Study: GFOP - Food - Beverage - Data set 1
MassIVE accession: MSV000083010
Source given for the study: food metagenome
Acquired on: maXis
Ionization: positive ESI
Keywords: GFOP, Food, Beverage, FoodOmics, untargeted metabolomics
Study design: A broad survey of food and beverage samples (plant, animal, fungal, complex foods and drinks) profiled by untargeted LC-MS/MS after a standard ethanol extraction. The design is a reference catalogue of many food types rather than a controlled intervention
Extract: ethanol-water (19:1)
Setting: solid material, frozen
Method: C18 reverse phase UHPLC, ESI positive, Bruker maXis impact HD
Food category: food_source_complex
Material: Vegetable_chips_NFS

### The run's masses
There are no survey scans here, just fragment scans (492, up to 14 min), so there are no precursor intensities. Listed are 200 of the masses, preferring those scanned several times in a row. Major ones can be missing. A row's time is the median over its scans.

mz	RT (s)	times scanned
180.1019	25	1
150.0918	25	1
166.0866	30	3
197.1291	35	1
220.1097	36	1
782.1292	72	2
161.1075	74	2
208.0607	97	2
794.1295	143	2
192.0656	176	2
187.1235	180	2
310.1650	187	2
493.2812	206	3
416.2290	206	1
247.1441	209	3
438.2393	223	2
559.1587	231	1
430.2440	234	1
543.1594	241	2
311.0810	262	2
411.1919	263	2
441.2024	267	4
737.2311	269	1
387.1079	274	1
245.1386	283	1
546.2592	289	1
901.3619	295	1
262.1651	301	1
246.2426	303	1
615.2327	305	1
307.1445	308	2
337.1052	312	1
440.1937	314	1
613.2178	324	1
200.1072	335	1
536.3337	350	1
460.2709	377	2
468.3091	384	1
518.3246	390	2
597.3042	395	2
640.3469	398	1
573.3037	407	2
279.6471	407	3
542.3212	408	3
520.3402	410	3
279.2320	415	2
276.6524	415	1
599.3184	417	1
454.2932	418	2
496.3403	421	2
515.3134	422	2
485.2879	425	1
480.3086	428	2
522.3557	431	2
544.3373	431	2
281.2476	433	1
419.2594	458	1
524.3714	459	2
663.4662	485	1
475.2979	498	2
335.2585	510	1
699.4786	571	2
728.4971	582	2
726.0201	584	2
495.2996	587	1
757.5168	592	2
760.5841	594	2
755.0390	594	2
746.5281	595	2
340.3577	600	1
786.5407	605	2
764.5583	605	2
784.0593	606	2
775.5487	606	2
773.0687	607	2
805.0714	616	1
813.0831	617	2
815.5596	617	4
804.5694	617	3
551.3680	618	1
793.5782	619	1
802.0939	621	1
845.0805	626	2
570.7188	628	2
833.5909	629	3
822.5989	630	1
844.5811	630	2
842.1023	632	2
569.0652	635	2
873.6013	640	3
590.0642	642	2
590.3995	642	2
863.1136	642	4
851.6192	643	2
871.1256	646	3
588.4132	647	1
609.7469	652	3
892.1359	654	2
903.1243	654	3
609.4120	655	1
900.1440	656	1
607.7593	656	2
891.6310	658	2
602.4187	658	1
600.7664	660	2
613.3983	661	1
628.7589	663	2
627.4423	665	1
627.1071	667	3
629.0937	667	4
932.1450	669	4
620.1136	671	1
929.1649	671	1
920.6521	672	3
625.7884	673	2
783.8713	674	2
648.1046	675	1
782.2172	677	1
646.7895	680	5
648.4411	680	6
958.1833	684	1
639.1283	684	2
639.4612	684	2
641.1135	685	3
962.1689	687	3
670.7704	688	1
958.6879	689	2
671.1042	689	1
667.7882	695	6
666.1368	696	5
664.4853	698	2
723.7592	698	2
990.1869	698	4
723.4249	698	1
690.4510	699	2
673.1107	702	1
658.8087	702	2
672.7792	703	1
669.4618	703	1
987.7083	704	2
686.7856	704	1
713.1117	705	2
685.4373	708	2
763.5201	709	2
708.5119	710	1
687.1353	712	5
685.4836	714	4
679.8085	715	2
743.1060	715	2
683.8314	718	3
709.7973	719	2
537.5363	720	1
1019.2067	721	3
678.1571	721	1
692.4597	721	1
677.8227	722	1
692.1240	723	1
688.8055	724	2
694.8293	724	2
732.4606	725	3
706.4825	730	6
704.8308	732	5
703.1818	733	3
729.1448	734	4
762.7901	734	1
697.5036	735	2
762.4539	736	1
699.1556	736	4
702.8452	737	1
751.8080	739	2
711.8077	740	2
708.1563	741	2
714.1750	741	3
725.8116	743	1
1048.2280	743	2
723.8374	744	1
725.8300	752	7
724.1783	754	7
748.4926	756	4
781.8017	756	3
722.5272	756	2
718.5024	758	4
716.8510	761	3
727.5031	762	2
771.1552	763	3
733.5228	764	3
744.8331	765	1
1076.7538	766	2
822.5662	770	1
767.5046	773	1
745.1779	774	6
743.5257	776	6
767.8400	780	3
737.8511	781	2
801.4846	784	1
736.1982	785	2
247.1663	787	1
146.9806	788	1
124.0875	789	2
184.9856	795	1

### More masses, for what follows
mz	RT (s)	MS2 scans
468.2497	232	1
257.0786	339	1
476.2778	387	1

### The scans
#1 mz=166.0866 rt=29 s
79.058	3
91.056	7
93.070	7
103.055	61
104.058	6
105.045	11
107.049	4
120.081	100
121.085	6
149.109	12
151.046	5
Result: [M+H]+, C9H11NO2, NC(Cc1ccccc1)C(=O)O, Phenylalanine [level 2]. Belongs to Organic acids and derivatives / Carboxylic acids and derivatives.
Assigned peaks:
- 93.070 C7H9+ from *Cc1ccccc1
- 103.055 C8H7+ loss of CH5NO2
- 120.081 C8H10N+ phenylalanine immonium

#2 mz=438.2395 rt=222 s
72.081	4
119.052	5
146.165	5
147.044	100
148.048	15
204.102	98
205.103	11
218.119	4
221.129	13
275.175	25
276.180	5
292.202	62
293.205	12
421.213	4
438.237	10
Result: C25H31N3O4, seen as [M+H]+. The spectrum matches Dicoumaroyl Spermidine, O=C(C=Cc1ccc(O)cc1)NCCCCNCCCNC(=O)C=Cc1ccc(O)cc1 (MSI level 2). (Benzenoids / Benzene and substituted derivatives).
Assigned peaks:
- 72.081 C4H10N+
- 146.165 C7H20N3+
- 147.044 C9H7O2+ coumaroyl acylium
- 204.102 C12H14NO2+ from *CCCNC(=O)C=Cc1ccc(O)cc1
- 218.119 C13H16NO2+ from *CCCCNC(=O)C=Cc1ccc(O)cc1
- 221.129 C12H17N2O2+ from *NCCCNC(=O)C=Cc1ccc(O)cc1
- 275.175 C16H23N2O2+
- 292.202 C16H26N3O2+
- 421.213 C25H29N2O4+ loss of NH3
- 438.237 precursor

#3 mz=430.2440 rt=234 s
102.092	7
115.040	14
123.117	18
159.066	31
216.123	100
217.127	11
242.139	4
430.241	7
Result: [M+H]+ of C21H35NO8, probably COC(=O)CCC(=O)OCCN1C(C)(C)CC(OC(=O)CCC(=O)OC)CC1(C)C. Likely class: Carboxylic acids and derivatives.
Chance of each structure for C21H35NO8 [M+H]+:
- COC(=O)CCC(=O)OCCN1C(C)(C)CC(OC(=O)CCC(=O)OC)CC1(C)C (78%)
- other (22%)
Assigned peaks:
- 102.092 C5H12NO+
- 115.040 C5H7O3+ from *C(=O)CCC(=O)OC
- 123.117 C9H15+
- 159.066 C7H11O4+ from *CCOC(=O)CCC(=O)OC
- 216.123 C10H18NO4+
- 242.139 C12H20NO4+
- 430.241 precursor

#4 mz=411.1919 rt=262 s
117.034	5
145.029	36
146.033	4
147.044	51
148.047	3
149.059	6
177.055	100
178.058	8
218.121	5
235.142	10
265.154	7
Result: [M+H]+ of C23H26N2O5, probably COc1cc(C=CC(=O)NCCCCNC(=O)C=Cc2ccc(O)cc2)ccc1O. Likely class: Cinnamic acids and derivatives.
Chance of each structure for C23H26N2O5 [M+H]+:
- COc1cc(C=CC(=O)NCCCCNC(=O)C=Cc2ccc(O)cc2)ccc1O (73%)
- Coumaroyl feruloylputrescine, COc1cc(C=CC(=O)N(CCCCN)C(=O)C=Cc2ccc(O)cc2)ccc1O (4%)
- other (23%)
Assigned peaks:
- 117.034 C8H5O+
- 145.029 C9H5O2+
- 147.044 C9H7O2+ coumaroyl acylium
- 149.059 C9H9O2+
- 177.055 C10H9O3+ feruloyl acylium

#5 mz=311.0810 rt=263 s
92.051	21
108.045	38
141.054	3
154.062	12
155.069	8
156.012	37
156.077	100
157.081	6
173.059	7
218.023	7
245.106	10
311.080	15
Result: [M+H]+ of C12H14N4O4S, probably Sulfadimethoxine, COc1cc(NS(=O)(=O)c2ccc(N)cc2)nc(OC)n1. Likely class: Benzene and substituted derivatives.
Chance of each structure for C12H14N4O4S [M+H]+:
- Sulfadimethoxine, COc1cc(NS(=O)(=O)c2ccc(N)cc2)nc(OC)n1 (79%)
- sulphamoprine, COc1cc(OC)nc(NS(=O)(=O)c2ccc(N)cc2)n1 (9%)
- Sulfadoxine, COc1ncnc(NS(=O)(=O)c2ccc(N)cc2)c1OC (5%)
- other (7%)
Assigned peaks:
- 108.045 C6H6NO+
- 154.062 C6H8N3O2+ from *Nc1cc(OC)nc(OC)n1
- 156.012 C6H6NO2S+ from *S(=O)(=O)c1ccc(N)cc1
- 156.077 C6H10N3O2+ from *Nc1cc(OC)nc(OC)n1
- 218.023 C6H8N3O4S+ from *S(=O)(=O)Nc1cc(OC)nc(OC)n1
- 311.080 precursor

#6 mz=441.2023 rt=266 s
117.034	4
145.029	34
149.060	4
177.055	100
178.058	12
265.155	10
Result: C24H28N2O6, seen as [M+H]+. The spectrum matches Diferuloyl putrescine, c1(O)ccc(C=CC(=O)NCCCCNC(=O)C=Cc2ccc(O)c(OC)c2)cc1OC (MSI level 2). Compound class: Benzenoids > Phenols.
Assigned peaks:
- 117.034 C8H5O+
- 145.029 C9H5O2+
- 149.060 C9H9O2+ from *C=Cc1ccc(O)c(OC)c1
- 177.055 C10H9O3+ feruloyl acylium
- 265.155 C14H21N2O3+ from *NCCCCNC(=O)C=Cc1ccc(O)c(OC)c1

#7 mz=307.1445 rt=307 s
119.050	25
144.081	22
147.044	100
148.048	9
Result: Tentatively O=C(C=Cc1ccc(O)cc1)NCCc1c[nH]c2ccccc12 (C19H18N2O2, [M+H]+). Likely class: Indoles and derivatives.
Chance of each structure for C19H18N2O2 [M+H]+:
- O=C(C=Cc1ccc(O)cc1)NCCc1c[nH]c2ccccc12 (57%)
- O=C(C=Cc1ccc(O)cc1)NCCc1cc2ccccc2[nH]1 (3%)
- other (40%)
Assigned peaks:
- 119.050 C8H7O+
- 144.081 C10H10N+
- 147.044 C9H7O2+

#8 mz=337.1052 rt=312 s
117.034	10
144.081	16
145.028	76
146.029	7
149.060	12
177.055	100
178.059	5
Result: [M+Na]+ of C18H18O5; probably p-Hydroxyphenethyl trans-ferulate, COc1cc(C=CC(=O)OCCc2ccc(O)cc2)ccc1O or a near isomer.
Assigned peaks:
- 117.034 C8H5O+
- 145.028 C9H5O2+
- 149.060 C9H9O2+
- 177.055 C10H9O3+

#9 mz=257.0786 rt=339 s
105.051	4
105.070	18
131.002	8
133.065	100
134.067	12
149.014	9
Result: Tentatively 1'-Acetoxychavicol acetate, C=CC(OC(C)=O)c1ccc(OC(C)=O)cc1 (C13H14O4, [M+Na]+).
Chance of each structure for C13H14O4 [M+Na]+:
- 1'-Acetoxychavicol acetate, C=CC(OC(C)=O)c1ccc(OC(C)=O)cc1 (62%)
- 4-hydroxy cinnamyl alcohol diacetate, CC(=O)OCC=Cc1ccc(OC(C)=O)cc1 (5%)
- other (33%)
Assigned peaks:
- 105.070 C8H9+
- 133.065 C9H9O+

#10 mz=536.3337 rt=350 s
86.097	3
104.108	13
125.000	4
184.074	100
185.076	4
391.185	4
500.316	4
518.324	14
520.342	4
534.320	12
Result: A weak lead: LPC 18:2;O, C26H50NO8P, [M+H]+.
Assigned peaks:
- 184.074 C5H15NO4P+
- 500.316 C26H47NO6P+ loss of 2 H2O
- 518.324 C26H49NO7P+ loss of H2O

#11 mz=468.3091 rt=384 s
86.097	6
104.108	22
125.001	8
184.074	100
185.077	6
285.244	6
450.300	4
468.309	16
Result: LPC 14:0, C22H46NO7P, [M+H]+; lysophosphatidylcholine by its class-specific fragments.
Assigned peaks:
- 86.097 C5H12N+
- 104.108 C5H14NO+
- 125.001 C2H6O4P+
- 184.074 C5H15NO4P+
- 285.244 C17H33O3+
- 450.300 C22H45NO6P+ loss of H2O
- 468.309 precursor

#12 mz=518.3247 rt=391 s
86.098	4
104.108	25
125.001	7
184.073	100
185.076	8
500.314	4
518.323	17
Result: lysophosphatidylcholine; LPC 18:3; C26H48NO7P; [M+H]+.
Assigned peaks:
- 104.108 C5H14NO+
- 125.001 C2H6O4P+
- 184.073 C5H15NO4P+
- 500.314 C26H47NO6P+ loss of H2O
- 518.323 precursor

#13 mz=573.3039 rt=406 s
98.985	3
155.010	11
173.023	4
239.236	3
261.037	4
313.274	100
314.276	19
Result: Likely the lipid LPI 16:0 (C25H49O12P, [M+H]+).
Assigned peaks:
- 155.010 C3H8O5P+
- 261.037 C6H14O9P+
- 313.274 C19H37O3+

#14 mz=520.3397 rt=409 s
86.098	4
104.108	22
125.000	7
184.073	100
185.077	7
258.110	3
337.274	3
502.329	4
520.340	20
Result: Level 3: LPC 18:2 | C26H50NO7P | [M+H]+. Double-bond position and branching are not determined.
Assigned peaks:
- 104.108 C5H14NO+
- 125.000 C2H6O4P+
- 184.073 C5H15NO4P+
- 502.329 C26H49NO6P+ loss of H2O
- 520.340 precursor

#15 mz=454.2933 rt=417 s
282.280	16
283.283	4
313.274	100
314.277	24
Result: [M+H]+ of LPE 16:0, C21H44NO7P (rule-based lipid annotation).
Assigned peaks:
- 282.280 C18H36NO+
- 313.274 C19H37O3+

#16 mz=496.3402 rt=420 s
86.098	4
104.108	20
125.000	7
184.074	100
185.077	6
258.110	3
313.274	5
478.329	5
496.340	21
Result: lysophosphatidylcholine; LPC 16:0; C24H50NO7P; [M+H]+.
Assigned peaks:
- 104.108 C5H14NO+
- 125.000 C2H6O4P+
- 184.074 C5H15NO4P+
- 313.274 C19H37O3+
- 496.340 precursor

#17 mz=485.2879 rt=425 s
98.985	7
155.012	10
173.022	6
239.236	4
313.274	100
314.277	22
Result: C22H45O9P, seen as [M+H]+: LPG 16:0. Belongs to lysophosphatidylglycerol.
Assigned peaks:
- 155.012 C3H8O5P+
- 173.022 C3H10O6P+
- 313.274 C19H37O3+

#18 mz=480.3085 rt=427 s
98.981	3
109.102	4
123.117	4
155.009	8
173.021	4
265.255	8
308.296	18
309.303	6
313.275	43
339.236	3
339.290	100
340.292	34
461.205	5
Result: Lipid: LPE 18:1 (C23H46NO7P, [M+H]+).
Assigned peaks:
- 308.296 C20H38NO+
- 313.275 C19H37O3+
- 339.290 C21H39O3+

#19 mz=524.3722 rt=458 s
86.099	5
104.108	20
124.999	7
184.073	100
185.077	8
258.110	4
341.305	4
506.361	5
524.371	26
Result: LPC 18:0, C26H54NO7P, [M+H]+; lysophosphatidylcholine by its class-specific fragments.
Assigned peaks:
- 104.108 C5H14NO+
- 124.999 C2H6O4P+
- 184.073 C5H15NO4P+
- 258.110 C8H21NO6P+
- 506.361 C26H53NO6P+ loss of H2O
- 524.371 precursor

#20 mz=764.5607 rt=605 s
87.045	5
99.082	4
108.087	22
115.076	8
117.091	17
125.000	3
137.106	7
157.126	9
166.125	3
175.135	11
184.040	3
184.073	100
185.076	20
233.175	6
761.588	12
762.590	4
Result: [M+H]+ of PC O-36:6, C44H78NO7P (rule-based lipid annotation).
Assigned peaks:
- 87.045 C4H7O2+
- 115.076 C6H11O2+
- 117.091 C6H13O2+
- 184.073 C5H15NO4P+
- 233.175 C12H25O4+

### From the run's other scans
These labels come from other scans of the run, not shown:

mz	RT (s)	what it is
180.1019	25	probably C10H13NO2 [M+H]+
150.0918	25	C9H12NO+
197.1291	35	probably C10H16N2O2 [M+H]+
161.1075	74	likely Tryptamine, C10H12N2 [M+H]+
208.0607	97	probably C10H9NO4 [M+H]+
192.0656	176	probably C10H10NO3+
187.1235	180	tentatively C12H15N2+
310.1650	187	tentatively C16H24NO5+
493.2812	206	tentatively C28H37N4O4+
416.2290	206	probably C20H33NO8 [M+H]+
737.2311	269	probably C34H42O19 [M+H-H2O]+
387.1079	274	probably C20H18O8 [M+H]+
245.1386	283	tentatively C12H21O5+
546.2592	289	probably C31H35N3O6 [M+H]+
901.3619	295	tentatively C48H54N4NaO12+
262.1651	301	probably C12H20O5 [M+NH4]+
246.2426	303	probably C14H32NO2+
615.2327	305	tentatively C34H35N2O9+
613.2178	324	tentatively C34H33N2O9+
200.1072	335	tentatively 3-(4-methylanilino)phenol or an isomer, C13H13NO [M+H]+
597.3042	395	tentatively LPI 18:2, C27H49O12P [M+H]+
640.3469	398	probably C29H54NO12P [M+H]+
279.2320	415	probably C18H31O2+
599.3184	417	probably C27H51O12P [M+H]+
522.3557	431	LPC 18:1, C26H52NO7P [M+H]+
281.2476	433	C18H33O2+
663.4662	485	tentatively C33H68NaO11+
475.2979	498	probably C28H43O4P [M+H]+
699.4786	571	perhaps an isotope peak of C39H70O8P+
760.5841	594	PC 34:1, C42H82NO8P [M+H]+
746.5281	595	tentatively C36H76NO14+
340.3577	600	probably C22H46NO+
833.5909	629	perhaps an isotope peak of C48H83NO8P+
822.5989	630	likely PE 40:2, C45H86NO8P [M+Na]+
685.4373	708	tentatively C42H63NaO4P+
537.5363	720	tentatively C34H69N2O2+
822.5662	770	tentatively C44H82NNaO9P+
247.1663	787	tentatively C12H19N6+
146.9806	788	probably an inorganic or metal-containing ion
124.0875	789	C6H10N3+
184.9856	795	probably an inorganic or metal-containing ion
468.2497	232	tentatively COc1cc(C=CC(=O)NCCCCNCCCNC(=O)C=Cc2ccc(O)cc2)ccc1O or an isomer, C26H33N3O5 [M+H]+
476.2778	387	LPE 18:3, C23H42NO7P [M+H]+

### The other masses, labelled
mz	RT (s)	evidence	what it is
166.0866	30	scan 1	putatively Phenylalanine, C9H11NO2 [M+H]+
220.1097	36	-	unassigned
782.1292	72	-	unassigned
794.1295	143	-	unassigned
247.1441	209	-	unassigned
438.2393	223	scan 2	putatively Dicoumaroyl Spermidine, C25H31N3O4 [M+H]+
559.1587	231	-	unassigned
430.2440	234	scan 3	likely COC(=O)CCC(=O)OCCN1C(C)(C)CC(OC(=O)CCC(=O)OC)CC1(C)C, C21H35NO8 [M+H]+, usually a lab contaminant
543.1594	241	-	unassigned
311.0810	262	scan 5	likely Sulfadimethoxine, C12H14N4O4S [M+H]+, often an added standard
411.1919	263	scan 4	likely COc1cc(C=CC(=O)NCCCCNC(=O)C=Cc2ccc(O)cc2)ccc1O, C23H26N2O5 [M+H]+
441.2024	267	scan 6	putatively Diferuloyl putrescine, C24H28N2O6 [M+H]+
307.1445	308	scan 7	tentatively O=C(C=Cc1ccc(O)cc1)NCCc1c[nH]c2ccccc12, C19H18N2O2 [M+H]+
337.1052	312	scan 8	likely p-Hydroxyphenethyl trans-ferulate or an isomer, C18H18O5 [M+Na]+
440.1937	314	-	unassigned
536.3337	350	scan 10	tentatively LPC 18:2;O, C26H50NO8P [M+H]+
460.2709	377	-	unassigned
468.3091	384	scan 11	LPC 14:0, C22H46NO7P [M+H]+
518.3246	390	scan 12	LPC 18:3, C26H48NO7P [M+H]+
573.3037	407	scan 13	likely LPI 16:0, C25H49O12P [M+H]+
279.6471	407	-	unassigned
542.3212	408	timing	probably [M+Na]+ of the molecule that gives 520.3402 (LPC 18:2)
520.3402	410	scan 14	LPC 18:2, C26H50NO7P [M+H]+
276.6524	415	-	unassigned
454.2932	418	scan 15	LPE 16:0, C21H44NO7P [M+H]+
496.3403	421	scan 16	LPC 16:0, C24H50NO7P [M+H]+
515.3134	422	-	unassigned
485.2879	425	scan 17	putatively LPG 16:0, C22H45O9P [M+H]+
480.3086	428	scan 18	LPE 18:1, C23H46NO7P [M+H]+
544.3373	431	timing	probably [M+Na]+ of the molecule that gives 522.3557 (LPC 18:1)
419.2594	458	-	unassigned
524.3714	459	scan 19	LPC 18:0, C26H54NO7P [M+H]+
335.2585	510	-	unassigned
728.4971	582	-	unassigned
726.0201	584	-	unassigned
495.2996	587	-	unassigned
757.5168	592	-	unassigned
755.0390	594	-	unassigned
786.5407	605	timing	probably [M+Na]+ of the molecule that gives 764.5583 (PC O-36:6)
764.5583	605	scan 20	PC O-36:6, C44H78NO7P [M+H]+
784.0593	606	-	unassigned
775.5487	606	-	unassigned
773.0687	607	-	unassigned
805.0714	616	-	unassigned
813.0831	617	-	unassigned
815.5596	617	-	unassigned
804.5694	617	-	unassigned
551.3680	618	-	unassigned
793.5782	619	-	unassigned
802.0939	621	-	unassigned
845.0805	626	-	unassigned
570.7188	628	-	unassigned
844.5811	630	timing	probably [M+2Na-H]+ of the molecule that gives 822.5989 (likely PE 40:2)
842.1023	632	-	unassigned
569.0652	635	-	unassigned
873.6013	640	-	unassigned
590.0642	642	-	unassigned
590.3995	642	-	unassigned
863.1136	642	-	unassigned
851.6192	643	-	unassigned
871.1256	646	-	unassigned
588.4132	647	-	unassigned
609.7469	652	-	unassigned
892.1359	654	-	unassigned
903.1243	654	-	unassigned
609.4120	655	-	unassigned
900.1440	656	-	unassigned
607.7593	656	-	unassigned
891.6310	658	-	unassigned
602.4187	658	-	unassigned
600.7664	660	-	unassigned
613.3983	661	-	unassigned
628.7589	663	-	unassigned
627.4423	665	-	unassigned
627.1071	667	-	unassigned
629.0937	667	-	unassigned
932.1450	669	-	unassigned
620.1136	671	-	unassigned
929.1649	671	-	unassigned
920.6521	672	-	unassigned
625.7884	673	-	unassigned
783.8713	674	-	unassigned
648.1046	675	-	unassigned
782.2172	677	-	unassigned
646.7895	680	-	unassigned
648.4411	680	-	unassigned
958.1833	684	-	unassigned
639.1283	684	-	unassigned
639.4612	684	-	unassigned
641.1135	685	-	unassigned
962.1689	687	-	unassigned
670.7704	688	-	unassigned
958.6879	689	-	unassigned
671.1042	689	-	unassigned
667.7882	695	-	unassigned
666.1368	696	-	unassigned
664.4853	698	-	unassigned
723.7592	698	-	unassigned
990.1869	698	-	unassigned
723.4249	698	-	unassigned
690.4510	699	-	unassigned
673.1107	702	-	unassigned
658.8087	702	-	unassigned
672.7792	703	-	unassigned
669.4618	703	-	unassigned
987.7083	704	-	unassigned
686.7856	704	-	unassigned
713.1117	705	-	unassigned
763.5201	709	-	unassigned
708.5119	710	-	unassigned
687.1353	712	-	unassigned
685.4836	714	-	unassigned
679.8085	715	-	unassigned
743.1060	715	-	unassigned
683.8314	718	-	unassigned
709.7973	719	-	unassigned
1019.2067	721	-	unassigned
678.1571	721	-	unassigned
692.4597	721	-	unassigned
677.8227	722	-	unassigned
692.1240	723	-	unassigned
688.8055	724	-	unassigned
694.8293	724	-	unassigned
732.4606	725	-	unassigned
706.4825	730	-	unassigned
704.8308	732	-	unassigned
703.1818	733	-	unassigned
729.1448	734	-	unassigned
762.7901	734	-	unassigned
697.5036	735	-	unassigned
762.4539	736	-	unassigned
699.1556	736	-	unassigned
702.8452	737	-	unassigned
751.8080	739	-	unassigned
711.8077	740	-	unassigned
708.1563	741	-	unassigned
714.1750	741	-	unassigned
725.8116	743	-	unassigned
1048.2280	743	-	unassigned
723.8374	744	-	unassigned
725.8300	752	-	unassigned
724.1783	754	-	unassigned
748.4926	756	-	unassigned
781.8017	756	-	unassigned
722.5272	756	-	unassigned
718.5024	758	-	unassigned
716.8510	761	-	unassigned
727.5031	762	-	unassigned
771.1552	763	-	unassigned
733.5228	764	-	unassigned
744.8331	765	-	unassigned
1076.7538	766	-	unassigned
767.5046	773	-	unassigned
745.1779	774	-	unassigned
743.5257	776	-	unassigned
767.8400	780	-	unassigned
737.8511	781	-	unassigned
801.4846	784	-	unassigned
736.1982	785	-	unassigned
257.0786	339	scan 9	tentatively 1'-Acetoxychavicol acetate, C13H14O4 [M+Na]+

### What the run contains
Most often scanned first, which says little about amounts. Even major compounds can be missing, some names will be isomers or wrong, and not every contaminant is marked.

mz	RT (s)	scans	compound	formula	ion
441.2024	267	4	putatively Diferuloyl putrescine	C24H28N2O6	[M+H]+
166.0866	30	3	putatively Phenylalanine	C9H11NO2	[M+H]+
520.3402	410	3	LPC 18:2	C26H50NO7P	[M+H]+
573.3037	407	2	likely LPI 16:0	C25H49O12P	[M+H]+
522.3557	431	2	LPC 18:1	C26H52NO7P	[M+H]+
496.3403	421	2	LPC 16:0	C24H50NO7P	[M+H]+
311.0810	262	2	likely Sulfadimethoxine, often an added standard	C12H14N4O4S	[M+H]+
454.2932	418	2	LPE 16:0	C21H44NO7P	[M+H]+
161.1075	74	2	likely Tryptamine	C10H12N2	[M+H]+
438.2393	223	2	putatively Dicoumaroyl Spermidine	C25H31N3O4	[M+H]+
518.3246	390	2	LPC 18:3	C26H48NO7P	[M+H]+
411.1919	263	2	likely COc1cc(C=CC(=O)NCCCCNC(=O)C=Cc2ccc(O)cc2)ccc1O	C23H26N2O5	[M+H]+
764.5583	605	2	PC O-36:6	C44H78NO7P	[M+H]+
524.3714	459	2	LPC 18:0	C26H54NO7P	[M+H]+
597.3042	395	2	tentatively LPI 18:2	C27H49O12P	[M+H]+
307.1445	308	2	tentatively O=C(C=Cc1ccc(O)cc1)NCCc1c[nH]c2ccccc12	C19H18N2O2	[M+H]+
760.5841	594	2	PC 34:1	C42H82NO8P	[M+H]+
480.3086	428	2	LPE 18:1	C23H46NO7P	[M+H]+
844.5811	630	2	likely PE 40:2	C45H86NO8P	probably [M+2Na-H]+
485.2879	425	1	putatively LPG 16:0	C22H45O9P	[M+H]+
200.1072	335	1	tentatively 3-(4-methylanilino)phenol or an isomer	C13H13NO	[M+H]+
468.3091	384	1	LPC 14:0	C22H46NO7P	[M+H]+
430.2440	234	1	likely COC(=O)CCC(=O)OCCN1C(C)(C)CC(OC(=O)CCC(=O)OC)CC1(C)C, usually a lab contaminant	C21H35NO8	[M+H]+
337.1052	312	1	likely p-Hydroxyphenethyl trans-ferulate or an isomer	C18H18O5	[M+Na]+
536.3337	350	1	tentatively LPC 18:2;O	C26H50NO8P	[M+H]+
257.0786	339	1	tentatively 1'-Acetoxychavicol acetate	C13H14O4	[M+Na]+
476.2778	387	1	LPE 18:3	C23H42NO7P	[M+H]+
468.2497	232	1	tentatively COc1cc(C=CC(=O)NCCCCNCCCNC(=O)C=Cc2ccc(O)cc2)ccc1O or an isomer	C26H33N3O5	[M+H]+